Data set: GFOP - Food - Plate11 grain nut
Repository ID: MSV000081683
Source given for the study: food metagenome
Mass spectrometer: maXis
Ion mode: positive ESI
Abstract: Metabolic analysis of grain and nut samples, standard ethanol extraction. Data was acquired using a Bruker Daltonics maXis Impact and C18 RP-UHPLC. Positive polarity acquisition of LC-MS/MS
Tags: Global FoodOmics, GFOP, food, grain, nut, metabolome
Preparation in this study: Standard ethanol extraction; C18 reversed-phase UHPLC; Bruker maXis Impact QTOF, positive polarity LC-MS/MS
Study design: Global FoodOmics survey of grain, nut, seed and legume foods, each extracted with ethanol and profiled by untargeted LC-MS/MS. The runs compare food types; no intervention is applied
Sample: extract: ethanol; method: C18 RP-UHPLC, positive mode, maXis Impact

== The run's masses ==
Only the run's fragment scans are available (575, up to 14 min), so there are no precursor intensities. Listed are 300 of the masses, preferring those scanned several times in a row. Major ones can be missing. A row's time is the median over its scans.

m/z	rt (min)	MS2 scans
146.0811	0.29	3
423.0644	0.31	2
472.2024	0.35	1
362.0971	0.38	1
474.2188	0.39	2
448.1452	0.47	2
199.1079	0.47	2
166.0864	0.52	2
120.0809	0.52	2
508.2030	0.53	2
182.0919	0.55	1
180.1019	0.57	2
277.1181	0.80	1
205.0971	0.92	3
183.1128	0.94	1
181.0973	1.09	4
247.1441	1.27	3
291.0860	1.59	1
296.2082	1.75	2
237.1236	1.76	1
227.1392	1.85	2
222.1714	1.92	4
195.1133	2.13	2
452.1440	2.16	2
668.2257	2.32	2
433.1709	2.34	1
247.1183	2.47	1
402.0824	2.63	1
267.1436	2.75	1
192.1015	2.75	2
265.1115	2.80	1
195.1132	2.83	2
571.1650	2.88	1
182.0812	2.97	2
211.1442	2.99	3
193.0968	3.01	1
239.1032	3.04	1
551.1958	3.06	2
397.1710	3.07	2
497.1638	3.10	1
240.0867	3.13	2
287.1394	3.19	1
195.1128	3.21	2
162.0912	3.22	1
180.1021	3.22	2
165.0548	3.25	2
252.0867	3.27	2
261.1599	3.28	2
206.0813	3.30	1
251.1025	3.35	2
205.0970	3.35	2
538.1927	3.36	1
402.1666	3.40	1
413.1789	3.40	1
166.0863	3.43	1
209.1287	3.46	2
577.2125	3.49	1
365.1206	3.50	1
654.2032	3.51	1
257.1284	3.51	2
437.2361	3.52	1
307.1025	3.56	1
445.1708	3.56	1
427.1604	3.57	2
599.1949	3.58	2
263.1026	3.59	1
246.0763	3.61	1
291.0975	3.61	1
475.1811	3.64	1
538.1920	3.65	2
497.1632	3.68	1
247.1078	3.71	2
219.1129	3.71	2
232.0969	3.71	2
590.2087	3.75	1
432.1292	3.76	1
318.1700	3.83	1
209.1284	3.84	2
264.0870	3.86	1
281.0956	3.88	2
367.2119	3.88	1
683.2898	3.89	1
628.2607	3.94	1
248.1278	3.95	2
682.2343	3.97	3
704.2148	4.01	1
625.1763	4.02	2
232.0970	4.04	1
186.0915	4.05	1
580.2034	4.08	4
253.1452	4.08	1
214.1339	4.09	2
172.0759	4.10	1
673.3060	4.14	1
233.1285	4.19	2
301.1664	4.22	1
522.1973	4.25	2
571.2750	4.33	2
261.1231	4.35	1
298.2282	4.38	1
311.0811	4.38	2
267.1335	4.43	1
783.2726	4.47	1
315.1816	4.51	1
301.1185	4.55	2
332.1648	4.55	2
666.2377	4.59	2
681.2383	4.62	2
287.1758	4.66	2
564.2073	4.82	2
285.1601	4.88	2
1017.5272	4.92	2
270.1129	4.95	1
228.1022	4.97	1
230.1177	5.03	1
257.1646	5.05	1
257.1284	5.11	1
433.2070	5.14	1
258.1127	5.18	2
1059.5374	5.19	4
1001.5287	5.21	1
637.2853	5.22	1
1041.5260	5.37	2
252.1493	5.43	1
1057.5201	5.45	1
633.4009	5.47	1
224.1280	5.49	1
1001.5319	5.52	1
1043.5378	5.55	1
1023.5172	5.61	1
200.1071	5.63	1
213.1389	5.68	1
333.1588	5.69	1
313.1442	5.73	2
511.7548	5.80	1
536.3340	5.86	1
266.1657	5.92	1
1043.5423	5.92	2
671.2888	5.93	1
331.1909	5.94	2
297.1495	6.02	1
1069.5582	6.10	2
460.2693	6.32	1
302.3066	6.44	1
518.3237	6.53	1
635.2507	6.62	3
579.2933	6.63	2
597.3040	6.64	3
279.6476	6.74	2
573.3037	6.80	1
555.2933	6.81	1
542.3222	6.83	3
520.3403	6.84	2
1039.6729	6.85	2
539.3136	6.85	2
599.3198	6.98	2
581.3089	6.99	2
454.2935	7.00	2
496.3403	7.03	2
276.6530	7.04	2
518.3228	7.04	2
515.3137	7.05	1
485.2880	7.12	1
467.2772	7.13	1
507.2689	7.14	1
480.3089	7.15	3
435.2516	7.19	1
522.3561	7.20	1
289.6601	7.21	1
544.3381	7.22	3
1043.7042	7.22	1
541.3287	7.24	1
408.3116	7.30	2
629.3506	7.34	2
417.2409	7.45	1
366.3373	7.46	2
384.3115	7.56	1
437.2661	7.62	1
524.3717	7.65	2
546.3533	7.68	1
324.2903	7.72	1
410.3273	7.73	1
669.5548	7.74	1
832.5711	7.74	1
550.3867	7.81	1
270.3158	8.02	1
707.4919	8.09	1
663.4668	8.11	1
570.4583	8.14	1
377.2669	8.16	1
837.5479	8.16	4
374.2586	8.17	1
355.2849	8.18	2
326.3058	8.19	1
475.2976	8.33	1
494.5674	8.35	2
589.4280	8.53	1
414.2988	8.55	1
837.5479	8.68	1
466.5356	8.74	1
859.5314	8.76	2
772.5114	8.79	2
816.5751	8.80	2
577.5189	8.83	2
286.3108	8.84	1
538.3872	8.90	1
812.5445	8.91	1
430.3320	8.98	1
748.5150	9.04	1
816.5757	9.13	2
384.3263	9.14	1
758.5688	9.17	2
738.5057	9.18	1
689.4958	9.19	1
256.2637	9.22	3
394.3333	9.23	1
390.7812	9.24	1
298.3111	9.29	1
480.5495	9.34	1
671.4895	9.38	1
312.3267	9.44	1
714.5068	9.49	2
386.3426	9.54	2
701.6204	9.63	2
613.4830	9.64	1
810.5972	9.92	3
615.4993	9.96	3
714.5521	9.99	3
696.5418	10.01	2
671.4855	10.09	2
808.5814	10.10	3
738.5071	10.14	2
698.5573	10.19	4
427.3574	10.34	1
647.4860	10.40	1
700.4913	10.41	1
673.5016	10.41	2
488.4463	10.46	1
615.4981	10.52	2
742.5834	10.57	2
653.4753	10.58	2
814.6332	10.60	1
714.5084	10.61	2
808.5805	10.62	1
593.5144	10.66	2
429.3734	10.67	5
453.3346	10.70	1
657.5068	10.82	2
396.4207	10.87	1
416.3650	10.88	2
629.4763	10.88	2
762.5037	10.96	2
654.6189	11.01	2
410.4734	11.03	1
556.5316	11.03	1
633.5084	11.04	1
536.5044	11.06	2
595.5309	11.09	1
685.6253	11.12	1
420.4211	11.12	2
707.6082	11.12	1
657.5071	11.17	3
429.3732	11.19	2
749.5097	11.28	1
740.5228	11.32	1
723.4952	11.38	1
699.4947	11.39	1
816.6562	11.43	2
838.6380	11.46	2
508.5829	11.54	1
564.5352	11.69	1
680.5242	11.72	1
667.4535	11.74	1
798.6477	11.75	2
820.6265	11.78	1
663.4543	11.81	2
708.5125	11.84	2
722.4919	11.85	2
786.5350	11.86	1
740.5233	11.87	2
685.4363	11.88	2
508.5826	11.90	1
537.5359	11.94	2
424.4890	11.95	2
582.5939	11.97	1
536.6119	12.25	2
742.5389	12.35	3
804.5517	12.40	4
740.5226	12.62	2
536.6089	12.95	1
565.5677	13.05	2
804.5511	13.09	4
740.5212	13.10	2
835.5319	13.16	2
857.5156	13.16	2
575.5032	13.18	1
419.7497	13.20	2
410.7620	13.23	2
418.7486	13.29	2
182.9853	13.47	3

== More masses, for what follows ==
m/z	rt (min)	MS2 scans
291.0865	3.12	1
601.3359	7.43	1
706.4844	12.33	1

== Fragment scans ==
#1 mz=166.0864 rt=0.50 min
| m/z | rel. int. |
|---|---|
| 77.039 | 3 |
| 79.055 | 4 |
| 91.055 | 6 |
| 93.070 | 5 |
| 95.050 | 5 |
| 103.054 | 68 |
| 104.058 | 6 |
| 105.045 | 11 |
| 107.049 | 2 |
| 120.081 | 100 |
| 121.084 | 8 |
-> Neutral formula C9H11NO2 ([M+H]+); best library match Phenylalanine, SMILES NC(Cc1ccccc1)C(=O)O.
Peak assignments: 120.081 C8H10N+ phenylalanine immonium; 103.054 C8H7+ loss of CH5NO2; 95.050 C6H7O+ loss of C3H5NO; 93.070 C7H9+ loss of C2H3NO2; 91.055 C7H7+ benzyl/tropylium; 79.055 C6H7+ loss of C3H5NO2

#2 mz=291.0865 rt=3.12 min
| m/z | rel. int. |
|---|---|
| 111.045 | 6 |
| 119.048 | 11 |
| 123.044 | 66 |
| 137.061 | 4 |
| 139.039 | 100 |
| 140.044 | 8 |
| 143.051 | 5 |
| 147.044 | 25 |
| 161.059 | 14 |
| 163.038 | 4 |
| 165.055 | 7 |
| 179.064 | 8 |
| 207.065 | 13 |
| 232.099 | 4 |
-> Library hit: epicatechin; C15H14O6; [M+H]+; Oc1cc(O)c2c(c1)OC(c1ccc(O)c(O)c1)C(O)C2. The isomer 3`,4,4`,5,7-Pentahydroxyflavan (Oc1cc(O)c2c(c1)OC(c1ccc(O)c(O)c1)CC2O) fits about as well.
Peak assignments: 207.065 C11H11O4+ loss of C4H4O2; 165.055 C9H9O3+; 163.038 C9H7O3+; 161.059 C10H9O2+; 147.044 C9H7O2+; 139.039 C7H7O3+; 123.044 C7H7O2+

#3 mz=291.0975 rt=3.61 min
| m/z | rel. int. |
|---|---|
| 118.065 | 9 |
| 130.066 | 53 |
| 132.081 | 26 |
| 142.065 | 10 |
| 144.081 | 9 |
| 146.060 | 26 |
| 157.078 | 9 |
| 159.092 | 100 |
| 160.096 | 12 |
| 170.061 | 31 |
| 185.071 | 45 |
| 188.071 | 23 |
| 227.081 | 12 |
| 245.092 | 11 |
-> Tentatively Malonyltryptophan, O=C(O)CC(=O)NC(Cc1c[nH]c2ccccc12)C(=O)O (C14H14N2O5, [M+H]+). Confidence 0.66.
Peak assignments: 245.092 C13H13N2O3+ loss of CH2O2; 188.071 C11H10NO2+; 185.071 C11H9N2O+; 170.061 C11H8NO+; 159.092 C10H11N2+; 146.060 C9H8NO+; 144.081 C10H10N+; 142.065 C10H8N+; 132.081 C9H10N+; 130.066 C9H8N+; 118.065 C8H8N+
Ranked candidates for C14H14N2O5 [M+H]+: 0.66 Malonyltryptophan, O=C(O)CC(=O)NC(Cc1c[nH]c2ccccc12)C(=O)O; 0.34 none of these

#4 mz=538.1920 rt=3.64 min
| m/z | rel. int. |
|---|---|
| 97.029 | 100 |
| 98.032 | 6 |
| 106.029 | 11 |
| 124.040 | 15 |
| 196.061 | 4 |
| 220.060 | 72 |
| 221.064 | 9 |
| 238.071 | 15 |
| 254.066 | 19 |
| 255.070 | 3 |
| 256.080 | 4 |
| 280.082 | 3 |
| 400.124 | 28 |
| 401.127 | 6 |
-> [M+H]+ of C25H31NO12; a weak lead is O=C(OCC1(O)COC(OC2C(Oc3ccc(CCO)cc3)OC(CO)C(O)C2O)C1O)c1cccnc1 or something close to it. Confidence 0.56.
Peak assignments: 400.124 C17H22NO10+; 254.066 C11H12NO6+; 238.071 C11H12NO5+; 220.060 C11H10NO4+; 124.040 C6H6NO2+; 106.029 C6H4NO+; 97.029 C5H5O2+

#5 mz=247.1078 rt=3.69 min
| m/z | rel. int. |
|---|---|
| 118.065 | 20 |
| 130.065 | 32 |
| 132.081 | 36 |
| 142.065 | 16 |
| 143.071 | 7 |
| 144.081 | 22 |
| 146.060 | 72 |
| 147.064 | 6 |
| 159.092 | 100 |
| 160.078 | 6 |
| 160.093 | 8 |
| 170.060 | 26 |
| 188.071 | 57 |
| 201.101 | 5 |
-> [M+H]+ of N-Acetyltryptophan (C13H14N2O3); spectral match. CC(O)=NC(Cc1c[nH]c2ccccc12)C(=O)O.
Peak assignments: 188.071 C11H10NO2+ loss of C2H5NO; 170.060 C11H8NO+ loss of C2H7NO2; 159.092 C10H11N2+ tryptophan immonium; 146.060 C9H8NO+; 144.081 C10H10N+; 142.065 C10H8N+; 132.081 C9H10N+; 130.065 C9H8N+ indolylmethyl (quinolinium); 118.065 C8H8N+

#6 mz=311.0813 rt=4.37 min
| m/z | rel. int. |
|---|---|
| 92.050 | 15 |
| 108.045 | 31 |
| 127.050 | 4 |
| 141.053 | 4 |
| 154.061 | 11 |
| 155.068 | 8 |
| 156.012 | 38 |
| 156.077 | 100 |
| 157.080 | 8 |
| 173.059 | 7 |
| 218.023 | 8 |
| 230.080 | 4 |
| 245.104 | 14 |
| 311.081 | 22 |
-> Likely Sulfadimethoxine, COc1cc(NS(=O)(=O)c2ccc(N)cc2)nc(OC)n1 (C12H14N4O4S, [M+H]+). Confidence 0.79.
Peak assignments: 311.081 C12H15N4O4S+ precursor; 245.104 C12H13N4O2+ loss of H2O2S; 218.023 C6H8N3O4S+ loss of C6H7N; 156.077 C6H10N3O2+; 156.012 C6H6NO2S+; 154.061 C6H8N3O2+; 108.045 C6H6NO+; 92.050 C6H6N+
Ranked candidates for C12H14N4O4S [M+H]+: 0.79 Sulfadimethoxine, COc1cc(NS(=O)(=O)c2ccc(N)cc2)nc(OC)n1; 0.09 sulphamoprine, COc1cc(OC)nc(NS(=O)(=O)c2ccc(N)cc2)n1; 0.05 Sulfadoxine, COc1ncnc(NS(=O)(=O)c2ccc(N)cc2)c1OC; 0.07 none of these

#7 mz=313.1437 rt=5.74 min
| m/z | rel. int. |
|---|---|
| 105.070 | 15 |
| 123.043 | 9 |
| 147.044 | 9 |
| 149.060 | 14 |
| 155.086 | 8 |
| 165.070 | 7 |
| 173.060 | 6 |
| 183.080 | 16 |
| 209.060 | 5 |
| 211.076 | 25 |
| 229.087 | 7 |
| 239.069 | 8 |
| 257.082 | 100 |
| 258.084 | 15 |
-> [M+H]+ of C19H20O4; a weak lead is CC(C)=CCc1c(O)cc(C=Cc2ccc(O)c(O)c2)cc1O or something close to it. Confidence 0.52.
Peak assignments: 257.082 C15H13O4+ loss of C4H8; 229.087 C14H13O3+ loss of C5H8O; 211.076 C14H11O2+; 209.060 C14H9O2+; 183.080 C13H11O+; 173.060 C11H9O2+; 165.070 C13H9+; 155.086 C12H11+; 149.060 C9H9O2+; 147.044 C9H7O2+; 105.070 C8H9+
Ranked candidates for C19H20O4 [M+H]+: 0.41 CC(C)=CCc1c(O)cc(C=Cc2ccc(O)c(O)c2)cc1O; 0.05 4'-Prenyloxyresveratrol, CC(C)=CCc1c(O)cc(C=Cc2ccc(O)cc2O)cc1O; 0.04 CC(C)=CCc1c(O)cc(O)cc1C=Cc1ccc(O)c(O)c1; 0.50 none of these

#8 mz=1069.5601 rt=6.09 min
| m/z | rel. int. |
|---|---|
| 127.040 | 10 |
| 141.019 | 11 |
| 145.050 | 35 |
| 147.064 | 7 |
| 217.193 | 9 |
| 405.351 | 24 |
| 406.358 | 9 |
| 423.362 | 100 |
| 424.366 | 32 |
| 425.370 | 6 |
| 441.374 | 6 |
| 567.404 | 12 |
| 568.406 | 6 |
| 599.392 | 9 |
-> Likely Soyasaponin bg, CC1=C(O)C(=O)CC(OC2CC(C)(C)CC3C4=CCC5C6(C)CCC(OC7OC(C(=O)O)C(O)C(O)C7OC7OC(CO)C(O)C(O)C7OC7OC(C)C(O)C(O)C7O)C(C)(CO)C6CCC5(C)C4(C)CCC23C)O1 or a close isomer (C54H84O21, [M+H]+). Confidence 0.72.
Peak assignments: 441.374 C30H49O2+; 423.362 C30H47O+; 405.351 C30H45+; 145.050 C6H9O4+; 141.019 C6H5O4+; 127.040 C6H7O3+

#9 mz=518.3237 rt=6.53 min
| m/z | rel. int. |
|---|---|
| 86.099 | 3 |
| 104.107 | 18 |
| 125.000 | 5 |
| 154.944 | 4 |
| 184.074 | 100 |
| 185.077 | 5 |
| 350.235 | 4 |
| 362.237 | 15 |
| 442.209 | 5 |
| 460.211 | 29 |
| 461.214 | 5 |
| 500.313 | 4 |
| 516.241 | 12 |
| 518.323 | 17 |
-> [M+H]+ of LPC 18:3, C26H48NO7P (rule-based lipid annotation).
Peak assignments: 518.323 C26H49NO7P+ precursor; 500.313 C26H47NO6P+ loss of H2O; 184.074 C5H15NO4P+; 125.000 C2H6O4P+; 104.107 C5H14NO+

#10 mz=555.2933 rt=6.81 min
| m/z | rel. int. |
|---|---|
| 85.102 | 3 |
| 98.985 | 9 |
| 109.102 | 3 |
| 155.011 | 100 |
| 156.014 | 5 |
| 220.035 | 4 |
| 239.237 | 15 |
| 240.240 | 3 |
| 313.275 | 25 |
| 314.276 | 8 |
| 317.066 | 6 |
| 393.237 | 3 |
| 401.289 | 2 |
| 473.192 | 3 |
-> Likely the lipid LPI 16:0 (C25H49O12P, [M+H-H2O]+). Confidence 0.74.
Peak assignments: 313.275 C19H37O3+; 239.237 C16H31O+; 155.011 C3H8O5P+; 98.985 H4O4P+

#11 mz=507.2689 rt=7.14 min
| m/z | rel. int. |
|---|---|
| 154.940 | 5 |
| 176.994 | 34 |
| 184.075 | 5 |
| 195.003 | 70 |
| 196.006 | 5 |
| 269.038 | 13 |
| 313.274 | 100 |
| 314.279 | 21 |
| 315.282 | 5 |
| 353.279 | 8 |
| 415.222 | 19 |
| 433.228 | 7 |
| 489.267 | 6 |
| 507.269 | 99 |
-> Likely the lipid LPG 16:0 (C22H45O9P, [M+Na]+). Another ion of the same compound would help confirm this. Confidence 0.79.
Peak assignments: 507.269 C22H45NaO9P+ precursor; 415.222 C19H37NaO6P+ loss of C3H8O3; 313.274 C19H37O3+; 195.003 C3H9NaO6P+

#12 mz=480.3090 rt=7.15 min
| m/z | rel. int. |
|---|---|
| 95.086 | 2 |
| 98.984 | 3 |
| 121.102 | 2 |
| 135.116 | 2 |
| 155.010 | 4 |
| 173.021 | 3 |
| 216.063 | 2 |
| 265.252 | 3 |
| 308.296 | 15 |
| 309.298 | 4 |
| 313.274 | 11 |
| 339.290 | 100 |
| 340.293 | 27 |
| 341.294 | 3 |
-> LPE 18:1, C23H46NO7P, [M+H]+; lysophosphatidylethanolamine by its class-specific fragments.
Peak assignments: 339.290 C21H39O3+; 313.274 C19H37O3+; 308.296 C20H38NO+; 155.010 C3H8O5P+

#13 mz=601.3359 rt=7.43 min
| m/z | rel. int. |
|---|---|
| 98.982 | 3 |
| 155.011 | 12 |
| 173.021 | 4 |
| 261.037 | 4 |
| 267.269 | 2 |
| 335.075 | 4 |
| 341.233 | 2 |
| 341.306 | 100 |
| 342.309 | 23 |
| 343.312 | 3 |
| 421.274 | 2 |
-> Likely the lipid LPI 18:0 (C27H53O12P, [M+H]+). Confidence 0.78.
Peak assignments: 341.306 C21H41O3+; 335.075 C9H20O11P+; 155.011 C3H8O5P+

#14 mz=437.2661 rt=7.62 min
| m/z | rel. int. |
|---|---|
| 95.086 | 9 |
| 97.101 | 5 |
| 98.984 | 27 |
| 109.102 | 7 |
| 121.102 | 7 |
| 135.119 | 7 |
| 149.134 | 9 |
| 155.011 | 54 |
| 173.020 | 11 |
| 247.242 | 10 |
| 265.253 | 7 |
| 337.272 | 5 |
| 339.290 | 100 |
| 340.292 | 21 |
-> C21H41O7P, [M+H]+: LPA 18:1 or an isomer (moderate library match).
Peak assignments: 339.290 C21H39O3+ loss of H3PO4; 265.253 C18H33O+; 247.242 C18H31+; 155.011 C3H8O5P+; 121.102 C9H13+; 109.102 C8H13+; 98.984 H4O4P+; 97.101 C7H13+; 95.086 C7H11+

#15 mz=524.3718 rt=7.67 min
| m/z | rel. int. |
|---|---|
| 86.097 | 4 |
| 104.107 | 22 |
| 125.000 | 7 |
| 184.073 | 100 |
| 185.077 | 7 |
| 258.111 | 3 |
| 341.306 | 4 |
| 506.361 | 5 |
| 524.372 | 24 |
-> lysophosphatidylcholine; LPC 18:0; C26H54NO7P; [M+H]+.
Peak assignments: 524.372 C26H55NO7P+ precursor; 506.361 C26H53NO6P+ loss of H2O; 341.306 C21H41O3+; 184.073 C5H15NO4P+; 125.000 C2H6O4P+; 104.107 C5H14NO+

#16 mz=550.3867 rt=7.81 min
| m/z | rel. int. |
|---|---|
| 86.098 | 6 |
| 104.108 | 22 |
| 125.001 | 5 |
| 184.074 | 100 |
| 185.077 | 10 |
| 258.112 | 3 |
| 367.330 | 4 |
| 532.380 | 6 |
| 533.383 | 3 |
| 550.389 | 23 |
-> lysophosphatidylcholine; LPC 20:1; C28H56NO7P; [M+H]+.
Peak assignments: 550.389 C28H57NO7P+ precursor; 184.074 C5H15NO4P+; 125.001 C2H6O4P+; 104.108 C5H14NO+

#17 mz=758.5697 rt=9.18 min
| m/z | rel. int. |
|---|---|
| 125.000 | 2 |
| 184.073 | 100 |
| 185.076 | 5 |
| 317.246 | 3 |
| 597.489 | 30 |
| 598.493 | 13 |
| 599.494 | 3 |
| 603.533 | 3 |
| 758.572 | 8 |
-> phosphatidylcholine; PC 34:2; C42H80NO8P; [M+H]+.
Peak assignments: 758.572 C42H81NO8P+ precursor; 184.073 C5H15NO4P+

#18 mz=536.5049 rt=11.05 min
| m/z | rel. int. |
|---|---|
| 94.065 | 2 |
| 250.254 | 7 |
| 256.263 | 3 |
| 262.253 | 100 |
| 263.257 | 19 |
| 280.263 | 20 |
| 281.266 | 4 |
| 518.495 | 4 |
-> Tentatively the lipid Cer 34:2;O2 (C34H65NO3, [M+H]+). Confidence 0.54.
Peak assignments: 518.495 C34H64NO2+ loss of H2O; 280.263 C18H34NO+; 262.253 C18H32N+; 250.254 C17H32N+

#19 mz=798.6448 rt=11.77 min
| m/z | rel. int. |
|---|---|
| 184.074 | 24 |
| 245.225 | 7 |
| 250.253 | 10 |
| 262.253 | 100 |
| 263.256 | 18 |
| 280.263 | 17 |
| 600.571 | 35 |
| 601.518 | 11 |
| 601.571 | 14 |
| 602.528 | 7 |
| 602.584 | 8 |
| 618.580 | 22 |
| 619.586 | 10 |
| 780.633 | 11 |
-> Tentatively the lipid HexCer 40:2;O3 (C46H87NO9, [M+H]+). Confidence 0.59.
Peak assignments: 601.571 C44H73+; 600.571 C40H74NO2+; 280.263 C18H34NO+; 262.253 C18H32N+; 250.253 C17H32N+

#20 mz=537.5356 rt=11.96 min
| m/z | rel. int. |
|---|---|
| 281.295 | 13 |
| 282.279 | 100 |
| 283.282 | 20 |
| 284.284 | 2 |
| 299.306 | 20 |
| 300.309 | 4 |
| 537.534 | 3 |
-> [M+H]+ of C34H68N2O2; a weak lead is N-[2-(hexadecanoylamino)ethyl]hexadecanamide, CCCCCCCCCCCCCCCC(=O)NCCNC(=O)CCCCCCCCCCCCCCC or something close to it. Confidence 0.68. Class: Fatty Acyls.
Peak assignments: 537.534 C34H69N2O2+ precursor; 299.306 C18H39N2O+; 282.279 C18H36NO+; 281.295 C18H37N2+

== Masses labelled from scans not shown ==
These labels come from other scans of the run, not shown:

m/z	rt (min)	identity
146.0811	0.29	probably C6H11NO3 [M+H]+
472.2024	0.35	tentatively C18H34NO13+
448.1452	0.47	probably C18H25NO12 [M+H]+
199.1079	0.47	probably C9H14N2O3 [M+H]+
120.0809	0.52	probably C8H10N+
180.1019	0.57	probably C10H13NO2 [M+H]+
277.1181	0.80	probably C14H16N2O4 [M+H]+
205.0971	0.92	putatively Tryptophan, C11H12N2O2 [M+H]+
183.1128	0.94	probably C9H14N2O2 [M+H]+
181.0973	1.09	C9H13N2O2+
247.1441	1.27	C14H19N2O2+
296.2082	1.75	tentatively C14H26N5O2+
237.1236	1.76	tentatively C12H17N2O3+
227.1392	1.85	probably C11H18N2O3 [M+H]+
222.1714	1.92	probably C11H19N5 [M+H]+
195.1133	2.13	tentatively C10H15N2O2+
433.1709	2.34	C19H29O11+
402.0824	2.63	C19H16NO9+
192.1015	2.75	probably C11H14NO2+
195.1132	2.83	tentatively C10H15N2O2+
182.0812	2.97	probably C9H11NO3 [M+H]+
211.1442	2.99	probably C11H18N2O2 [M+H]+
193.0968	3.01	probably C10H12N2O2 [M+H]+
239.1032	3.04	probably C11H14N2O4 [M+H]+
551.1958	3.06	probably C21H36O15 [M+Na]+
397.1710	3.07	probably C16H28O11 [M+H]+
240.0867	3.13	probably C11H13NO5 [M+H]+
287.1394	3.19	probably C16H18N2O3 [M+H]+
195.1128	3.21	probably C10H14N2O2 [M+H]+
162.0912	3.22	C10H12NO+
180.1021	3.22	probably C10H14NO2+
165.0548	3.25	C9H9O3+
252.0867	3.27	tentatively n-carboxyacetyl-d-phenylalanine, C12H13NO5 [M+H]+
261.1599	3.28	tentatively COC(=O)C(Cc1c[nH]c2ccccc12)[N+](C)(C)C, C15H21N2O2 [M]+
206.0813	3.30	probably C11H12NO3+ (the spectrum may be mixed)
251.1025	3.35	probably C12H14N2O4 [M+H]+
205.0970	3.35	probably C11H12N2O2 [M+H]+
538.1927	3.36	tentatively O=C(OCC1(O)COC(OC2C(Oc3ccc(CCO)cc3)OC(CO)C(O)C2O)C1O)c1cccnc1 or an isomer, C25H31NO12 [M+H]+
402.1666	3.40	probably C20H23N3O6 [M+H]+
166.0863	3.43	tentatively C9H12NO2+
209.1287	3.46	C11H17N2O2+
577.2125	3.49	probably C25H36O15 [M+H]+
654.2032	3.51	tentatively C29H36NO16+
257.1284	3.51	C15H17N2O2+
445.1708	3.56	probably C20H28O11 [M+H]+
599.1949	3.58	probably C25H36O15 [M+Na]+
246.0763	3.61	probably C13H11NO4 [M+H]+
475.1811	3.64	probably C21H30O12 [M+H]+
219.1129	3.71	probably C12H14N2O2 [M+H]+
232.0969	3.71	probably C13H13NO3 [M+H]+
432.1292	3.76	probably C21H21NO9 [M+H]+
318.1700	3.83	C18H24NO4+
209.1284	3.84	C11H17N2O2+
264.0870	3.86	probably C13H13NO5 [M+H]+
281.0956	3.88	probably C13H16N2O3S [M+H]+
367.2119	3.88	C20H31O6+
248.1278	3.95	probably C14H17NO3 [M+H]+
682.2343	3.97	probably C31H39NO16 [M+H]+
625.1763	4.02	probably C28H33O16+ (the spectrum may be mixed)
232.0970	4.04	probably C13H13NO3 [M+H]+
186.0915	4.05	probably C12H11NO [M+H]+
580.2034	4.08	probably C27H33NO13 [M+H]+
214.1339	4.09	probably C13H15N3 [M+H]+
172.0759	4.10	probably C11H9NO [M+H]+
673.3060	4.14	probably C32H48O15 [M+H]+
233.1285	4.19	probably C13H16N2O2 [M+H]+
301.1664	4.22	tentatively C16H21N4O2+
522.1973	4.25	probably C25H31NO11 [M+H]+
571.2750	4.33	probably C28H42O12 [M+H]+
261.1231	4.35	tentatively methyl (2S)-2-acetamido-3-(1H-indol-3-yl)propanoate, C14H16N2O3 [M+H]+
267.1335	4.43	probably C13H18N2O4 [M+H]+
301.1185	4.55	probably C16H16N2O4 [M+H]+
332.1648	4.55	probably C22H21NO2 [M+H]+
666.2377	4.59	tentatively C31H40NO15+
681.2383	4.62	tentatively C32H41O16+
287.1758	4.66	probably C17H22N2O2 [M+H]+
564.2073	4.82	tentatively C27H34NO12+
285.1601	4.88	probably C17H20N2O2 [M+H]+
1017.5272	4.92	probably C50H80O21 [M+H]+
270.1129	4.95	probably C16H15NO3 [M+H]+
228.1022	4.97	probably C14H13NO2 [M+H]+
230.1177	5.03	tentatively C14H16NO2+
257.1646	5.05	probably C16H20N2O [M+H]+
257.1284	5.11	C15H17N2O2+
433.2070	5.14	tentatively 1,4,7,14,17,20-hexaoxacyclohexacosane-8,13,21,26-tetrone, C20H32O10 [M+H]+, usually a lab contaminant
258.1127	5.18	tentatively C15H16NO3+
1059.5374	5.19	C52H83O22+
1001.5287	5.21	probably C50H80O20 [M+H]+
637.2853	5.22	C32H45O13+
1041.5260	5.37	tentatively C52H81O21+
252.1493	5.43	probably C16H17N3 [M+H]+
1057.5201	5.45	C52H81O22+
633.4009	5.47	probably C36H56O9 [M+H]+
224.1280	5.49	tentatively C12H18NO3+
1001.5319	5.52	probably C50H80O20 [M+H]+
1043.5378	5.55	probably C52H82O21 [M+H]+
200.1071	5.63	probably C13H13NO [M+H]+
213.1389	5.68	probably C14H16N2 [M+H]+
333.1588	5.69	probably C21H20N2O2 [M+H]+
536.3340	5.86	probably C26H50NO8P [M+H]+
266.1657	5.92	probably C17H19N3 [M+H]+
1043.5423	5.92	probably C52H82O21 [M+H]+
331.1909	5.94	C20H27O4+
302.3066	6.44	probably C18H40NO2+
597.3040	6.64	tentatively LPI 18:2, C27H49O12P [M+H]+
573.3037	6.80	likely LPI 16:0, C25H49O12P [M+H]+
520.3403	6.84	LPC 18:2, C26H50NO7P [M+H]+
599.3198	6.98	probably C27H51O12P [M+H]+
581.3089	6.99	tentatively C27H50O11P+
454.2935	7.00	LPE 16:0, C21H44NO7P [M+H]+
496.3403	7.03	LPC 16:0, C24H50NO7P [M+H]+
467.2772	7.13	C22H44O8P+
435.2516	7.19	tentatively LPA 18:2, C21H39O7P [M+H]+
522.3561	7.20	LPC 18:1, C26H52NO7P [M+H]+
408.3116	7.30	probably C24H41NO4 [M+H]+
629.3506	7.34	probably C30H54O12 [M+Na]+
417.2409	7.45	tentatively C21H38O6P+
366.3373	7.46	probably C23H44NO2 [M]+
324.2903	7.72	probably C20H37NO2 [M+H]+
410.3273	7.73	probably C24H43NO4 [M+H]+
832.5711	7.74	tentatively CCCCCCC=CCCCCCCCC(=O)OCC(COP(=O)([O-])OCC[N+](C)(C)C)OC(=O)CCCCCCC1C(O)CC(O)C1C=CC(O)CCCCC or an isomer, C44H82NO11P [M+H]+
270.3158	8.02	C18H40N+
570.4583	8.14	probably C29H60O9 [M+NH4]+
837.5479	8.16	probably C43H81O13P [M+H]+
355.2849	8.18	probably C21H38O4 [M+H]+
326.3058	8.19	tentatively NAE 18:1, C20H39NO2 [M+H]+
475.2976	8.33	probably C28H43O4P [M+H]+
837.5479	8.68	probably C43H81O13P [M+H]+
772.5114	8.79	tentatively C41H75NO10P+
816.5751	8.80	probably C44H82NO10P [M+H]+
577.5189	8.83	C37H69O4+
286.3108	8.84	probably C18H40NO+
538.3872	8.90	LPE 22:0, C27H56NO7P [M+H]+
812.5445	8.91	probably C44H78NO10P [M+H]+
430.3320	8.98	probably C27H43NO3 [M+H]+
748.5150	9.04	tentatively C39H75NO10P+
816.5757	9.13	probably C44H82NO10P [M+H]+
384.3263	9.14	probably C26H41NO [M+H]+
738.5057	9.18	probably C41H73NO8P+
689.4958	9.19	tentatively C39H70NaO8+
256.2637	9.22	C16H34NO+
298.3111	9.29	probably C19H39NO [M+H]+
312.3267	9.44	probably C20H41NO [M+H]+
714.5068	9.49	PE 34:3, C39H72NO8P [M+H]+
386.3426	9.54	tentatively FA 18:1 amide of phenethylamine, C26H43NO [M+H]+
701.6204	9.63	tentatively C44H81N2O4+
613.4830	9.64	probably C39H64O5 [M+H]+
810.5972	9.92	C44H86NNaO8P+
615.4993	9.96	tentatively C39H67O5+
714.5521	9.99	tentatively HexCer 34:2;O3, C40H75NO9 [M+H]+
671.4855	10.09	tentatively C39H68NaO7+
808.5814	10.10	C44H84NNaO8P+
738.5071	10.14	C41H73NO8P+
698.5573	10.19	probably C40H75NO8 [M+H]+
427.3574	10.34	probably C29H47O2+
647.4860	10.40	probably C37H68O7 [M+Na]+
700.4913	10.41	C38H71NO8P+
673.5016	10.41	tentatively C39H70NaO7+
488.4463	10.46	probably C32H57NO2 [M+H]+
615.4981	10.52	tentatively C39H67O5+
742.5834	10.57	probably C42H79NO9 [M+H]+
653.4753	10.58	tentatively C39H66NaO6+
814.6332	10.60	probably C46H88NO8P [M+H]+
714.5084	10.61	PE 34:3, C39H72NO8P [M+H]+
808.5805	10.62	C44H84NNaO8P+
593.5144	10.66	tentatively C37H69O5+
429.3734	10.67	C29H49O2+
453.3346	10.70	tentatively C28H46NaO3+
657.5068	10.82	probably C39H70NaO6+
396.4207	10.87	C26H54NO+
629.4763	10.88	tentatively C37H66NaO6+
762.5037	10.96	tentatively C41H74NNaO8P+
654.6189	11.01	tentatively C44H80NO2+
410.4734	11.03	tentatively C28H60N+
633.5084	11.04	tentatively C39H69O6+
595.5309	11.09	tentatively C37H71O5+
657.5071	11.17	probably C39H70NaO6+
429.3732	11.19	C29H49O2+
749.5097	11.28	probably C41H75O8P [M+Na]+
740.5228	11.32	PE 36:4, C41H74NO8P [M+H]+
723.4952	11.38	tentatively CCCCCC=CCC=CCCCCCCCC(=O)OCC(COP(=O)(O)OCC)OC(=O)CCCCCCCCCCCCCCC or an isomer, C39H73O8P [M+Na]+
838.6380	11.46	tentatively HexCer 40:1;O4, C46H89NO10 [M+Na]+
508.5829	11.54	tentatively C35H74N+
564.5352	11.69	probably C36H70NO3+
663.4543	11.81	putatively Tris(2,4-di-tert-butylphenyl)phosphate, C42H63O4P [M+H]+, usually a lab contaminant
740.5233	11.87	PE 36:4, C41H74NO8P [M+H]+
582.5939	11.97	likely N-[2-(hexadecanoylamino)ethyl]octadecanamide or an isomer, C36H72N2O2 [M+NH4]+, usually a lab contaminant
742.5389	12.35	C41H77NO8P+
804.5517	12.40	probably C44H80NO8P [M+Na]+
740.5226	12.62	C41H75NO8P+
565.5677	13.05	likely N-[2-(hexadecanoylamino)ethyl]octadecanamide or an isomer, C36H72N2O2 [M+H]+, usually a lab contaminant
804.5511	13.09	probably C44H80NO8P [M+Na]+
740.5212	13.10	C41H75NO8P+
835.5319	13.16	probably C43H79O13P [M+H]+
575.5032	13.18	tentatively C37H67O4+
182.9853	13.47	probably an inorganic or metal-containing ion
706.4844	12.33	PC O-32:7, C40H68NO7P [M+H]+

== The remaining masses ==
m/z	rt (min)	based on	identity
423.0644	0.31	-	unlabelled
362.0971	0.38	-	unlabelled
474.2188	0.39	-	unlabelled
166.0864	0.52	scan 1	putatively Phenylalanine, C9H11NO2 [M+H]+
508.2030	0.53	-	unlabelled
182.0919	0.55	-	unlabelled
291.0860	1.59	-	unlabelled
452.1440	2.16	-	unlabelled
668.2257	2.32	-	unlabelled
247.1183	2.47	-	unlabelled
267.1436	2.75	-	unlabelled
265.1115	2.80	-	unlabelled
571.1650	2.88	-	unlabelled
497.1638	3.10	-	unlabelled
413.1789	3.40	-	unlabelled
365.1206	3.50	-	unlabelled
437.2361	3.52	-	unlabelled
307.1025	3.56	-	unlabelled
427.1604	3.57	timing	probably [M+H-H2O]+ of the molecule that gives 445.1708 (C20H28O11)
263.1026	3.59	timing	probably [M+NH4]+ of the molecule that gives 246.0763 (C13H11NO4)
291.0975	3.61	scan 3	tentatively Malonyltryptophan, C14H14N2O5 [M+H]+
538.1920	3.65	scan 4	tentatively O=C(OCC1(O)COC(OC2C(Oc3ccc(CCO)cc3)OC(CO)C(O)C2O)C1O)c1cccnc1 or an isomer, C25H31NO12 [M+H]+
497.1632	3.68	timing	probably [M+Na]+ of the molecule that gives 475.1811 (C21H30O12)
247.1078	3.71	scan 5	putatively N-Acetyltryptophan, C13H14N2O3 [M+H]+
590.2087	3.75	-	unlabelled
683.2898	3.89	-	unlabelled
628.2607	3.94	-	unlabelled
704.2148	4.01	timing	probably [M+Na]+ of the molecule that gives 682.2343 (C31H39NO16)
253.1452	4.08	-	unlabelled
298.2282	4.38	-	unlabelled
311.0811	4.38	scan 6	likely Sulfadimethoxine, C12H14N4O4S [M+H]+, often an added standard
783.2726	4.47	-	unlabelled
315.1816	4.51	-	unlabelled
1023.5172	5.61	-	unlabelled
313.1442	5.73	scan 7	tentatively CC(C)=CCc1c(O)cc(C=Cc2ccc(O)c(O)c2)cc1O or an isomer, C19H20O4 [M+H]+
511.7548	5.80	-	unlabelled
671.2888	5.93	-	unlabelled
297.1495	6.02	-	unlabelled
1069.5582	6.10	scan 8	likely Soyasaponin bg or an isomer, C54H84O21 [M+H]+
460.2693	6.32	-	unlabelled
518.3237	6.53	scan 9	LPC 18:3, C26H48NO7P [M+H]+
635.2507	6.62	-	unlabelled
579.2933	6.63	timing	probably [M+H-H2O]+ of the molecule that gives 597.3040 (tentatively LPI 18:2)
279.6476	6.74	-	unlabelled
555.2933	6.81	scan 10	likely LPI 16:0, C25H49O12P [M+H-H2O]+
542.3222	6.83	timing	probably [M+Na]+ of the molecule that gives 520.3403 (LPC 18:2)
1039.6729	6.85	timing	probably [2M+H]+ of the molecule that gives 520.3403 (LPC 18:2)
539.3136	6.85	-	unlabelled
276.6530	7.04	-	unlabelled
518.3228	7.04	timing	probably [M+Na]+ of the molecule that gives 496.3403 (LPC 16:0)
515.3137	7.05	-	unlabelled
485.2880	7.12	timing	probably [M+H]+ of the molecule that gives 507.2689 (likely LPG 16:0)
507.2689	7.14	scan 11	likely LPG 16:0, C22H45O9P [M+Na]+
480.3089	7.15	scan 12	LPE 18:1, C23H46NO7P [M+H]+
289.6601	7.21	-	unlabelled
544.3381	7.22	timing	probably [M+Na]+ of the molecule that gives 522.3561 (LPC 18:1)
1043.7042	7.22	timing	probably [2M+H]+ of the molecule that gives 522.3561 (LPC 18:1)
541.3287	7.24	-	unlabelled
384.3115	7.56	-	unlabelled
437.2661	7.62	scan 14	tentatively LPA 18:1 or an isomer, C21H41O7P [M+H]+
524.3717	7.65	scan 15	LPC 18:0, C26H54NO7P [M+H]+
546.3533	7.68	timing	probably [M+Na]+ of the molecule that gives 524.3717 (LPC 18:0)
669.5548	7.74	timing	probably [2M+Na]+ of the molecule that gives 324.2903 (C20H37NO2)
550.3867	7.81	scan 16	LPC 20:1, C28H56NO7P [M+H]+
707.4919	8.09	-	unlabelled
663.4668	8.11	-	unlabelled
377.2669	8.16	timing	probably [M+Na]+ of the molecule that gives 355.2849 (C21H38O4)
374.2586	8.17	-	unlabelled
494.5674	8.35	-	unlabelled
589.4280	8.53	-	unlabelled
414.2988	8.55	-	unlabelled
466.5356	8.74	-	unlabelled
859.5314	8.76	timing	probably [M+Na]+ of the molecule that gives 837.5479 (C43H81O13P)
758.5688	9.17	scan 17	PC 34:2, C42H80NO8P [M+H]+
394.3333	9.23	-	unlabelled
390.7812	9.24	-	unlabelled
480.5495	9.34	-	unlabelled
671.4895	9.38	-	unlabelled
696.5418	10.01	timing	probably [M+H-H2O]+ of the molecule that gives 714.5521 (tentatively HexCer 34:2;O3)
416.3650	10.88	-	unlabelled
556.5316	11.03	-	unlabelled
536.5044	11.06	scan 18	tentatively Cer 34:2;O2, C34H65NO3 [M+H]+
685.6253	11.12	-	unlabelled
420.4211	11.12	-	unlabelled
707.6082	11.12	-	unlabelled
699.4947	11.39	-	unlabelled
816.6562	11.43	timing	probably [M+H]+ of the molecule that gives 838.6380 (tentatively HexCer 40:1;O4)
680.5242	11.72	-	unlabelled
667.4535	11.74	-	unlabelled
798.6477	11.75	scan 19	tentatively HexCer 40:2;O3, C46H87NO9 [M+H]+
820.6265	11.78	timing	probably [M+Na]+ of the molecule that gives 798.6477 (tentatively HexCer 40:2;O3)
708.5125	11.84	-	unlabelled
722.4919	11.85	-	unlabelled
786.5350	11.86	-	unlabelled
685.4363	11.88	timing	probably [M+Na]+ of the molecule that gives 663.4543 (putatively Tris(2,4-di-tert-butylphenyl)phosphate), usually a lab contaminant
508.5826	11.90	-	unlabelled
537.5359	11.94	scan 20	tentatively N-[2-(hexadecanoylamino)ethyl]hexadecanamide or an isomer, C34H68N2O2 [M+H]+, usually a lab contaminant
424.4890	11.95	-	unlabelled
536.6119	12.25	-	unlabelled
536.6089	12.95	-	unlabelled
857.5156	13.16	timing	probably [M+Na]+ of the molecule that gives 835.5319 (C43H79O13P)
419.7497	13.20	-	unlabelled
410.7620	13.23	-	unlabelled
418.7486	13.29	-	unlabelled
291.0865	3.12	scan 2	putatively epicatechin or an isomer, C15H14O6 [M+H]+
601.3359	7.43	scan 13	likely LPI 18:0, C27H53O12P [M+H]+

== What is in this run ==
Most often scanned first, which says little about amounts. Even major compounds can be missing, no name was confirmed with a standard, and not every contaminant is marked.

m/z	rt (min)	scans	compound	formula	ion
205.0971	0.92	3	putatively Tryptophan	C11H12N2O2	[M+H]+
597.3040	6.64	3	tentatively LPI 18:2	C27H49O12P	[M+H]+
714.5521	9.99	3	tentatively HexCer 34:2;O3	C40H75NO9	[M+H]+
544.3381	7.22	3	LPC 18:1	C26H52NO7P	probably [M+Na]+
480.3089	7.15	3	LPE 18:1	C23H46NO7P	[M+H]+
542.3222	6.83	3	LPC 18:2	C26H50NO7P	probably [M+Na]+
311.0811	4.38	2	likely Sulfadimethoxine, often an added standard	C12H14N4O4S	[M+H]+
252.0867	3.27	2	tentatively n-carboxyacetyl-d-phenylalanine	C12H13NO5	[M+H]+
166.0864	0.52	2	putatively Phenylalanine	C9H11NO2	[M+H]+
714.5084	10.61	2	PE 34:3	C39H72NO8P	[M+H]+
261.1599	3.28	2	tentatively COC(=O)C(Cc1c[nH]c2ccccc12)[N+](C)(C)C	C15H21N2O2	[M]+
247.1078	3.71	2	putatively N-Acetyltryptophan	C13H14N2O3	[M+H]+
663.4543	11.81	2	putatively Tris(2,4-di-tert-butylphenyl)phosphate, usually a lab contaminant	C42H63O4P	[M+H]+
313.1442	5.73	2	tentatively CC(C)=CCc1c(O)cc(C=Cc2ccc(O)c(O)c2)cc1O or an isomer	C19H20O4	[M+H]+
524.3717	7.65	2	LPC 18:0	C26H54NO7P	[M+H]+
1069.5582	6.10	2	likely Soyasaponin bg or an isomer	C54H84O21	[M+H]+
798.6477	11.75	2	tentatively HexCer 40:2;O3	C46H87NO9	[M+H]+
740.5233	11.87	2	PE 36:4	C41H74NO8P	[M+H]+
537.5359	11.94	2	tentatively N-[2-(hexadecanoylamino)ethyl]hexadecanamide or an isomer, usually a lab contaminant	C34H68N2O2	[M+H]+
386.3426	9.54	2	tentatively FA 18:1 amide of phenethylamine	C26H43NO	[M+H]+
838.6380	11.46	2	tentatively HexCer 40:1;O4	C46H89NO10	[M+Na]+
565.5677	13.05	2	likely N-[2-(hexadecanoylamino)ethyl]octadecanamide or an isomer, usually a lab contaminant	C36H72N2O2	[M+H]+
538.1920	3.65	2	tentatively O=C(OCC1(O)COC(OC2C(Oc3ccc(CCO)cc3)OC(CO)C(O)C2O)C1O)c1cccnc1 or an isomer	C25H31NO12	[M+H]+
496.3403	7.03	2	LPC 16:0	C24H50NO7P	[M+H]+
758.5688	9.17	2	PC 34:2	C42H80NO8P	[M+H]+
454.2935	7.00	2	LPE 16:0	C21H44NO7P	[M+H]+
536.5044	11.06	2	tentatively Cer 34:2;O2	C34H65NO3	[M+H]+
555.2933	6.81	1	likely LPI 16:0	C25H49O12P	[M+H-H2O]+
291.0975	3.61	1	tentatively Malonyltryptophan	C14H14N2O5	[M+H]+
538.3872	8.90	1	LPE 22:0	C27H56NO7P	[M+H]+
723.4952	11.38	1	tentatively CCCCCC=CCC=CCCCCCCCC(=O)OCC(COP(=O)(O)OCC)OC(=O)CCCCCCCCCCCCCCC or an isomer	C39H73O8P	[M+Na]+
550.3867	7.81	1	LPC 20:1	C28H56NO7P	[M+H]+
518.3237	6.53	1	LPC 18:3	C26H48NO7P	[M+H]+
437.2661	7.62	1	tentatively LPA 18:1 or an isomer	C21H41O7P	[M+H]+
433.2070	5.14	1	tentatively 1,4,7,14,17,20-hexaoxacyclohexacosane-8,13,21,26-tetrone, usually a lab contaminant	C20H32O10	[M+H]+
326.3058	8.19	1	tentatively NAE 18:1	C20H39NO2	[M+H]+
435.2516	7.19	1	tentatively LPA 18:2	C21H39O7P	[M+H]+
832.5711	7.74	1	tentatively CCCCCCC=CCCCCCCCC(=O)OCC(COP(=O)([O-])OCC[N+](C)(C)C)OC(=O)CCCCCCC1C(O)CC(O)C1C=CC(O)CCCCC or an isomer	C44H82NO11P	[M+H]+
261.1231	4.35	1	tentatively methyl (2S)-2-acetamido-3-(1H-indol-3-yl)propanoate	C14H16N2O3	[M+H]+
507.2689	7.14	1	likely LPG 16:0	C22H45O9P	[M+Na]+
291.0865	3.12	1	putatively epicatechin or an isomer	C15H14O6	[M+H]+
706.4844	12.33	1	PC O-32:7	C40H68NO7P	[M+H]+
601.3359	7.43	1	likely LPI 18:0	C27H53O12P	[M+H]+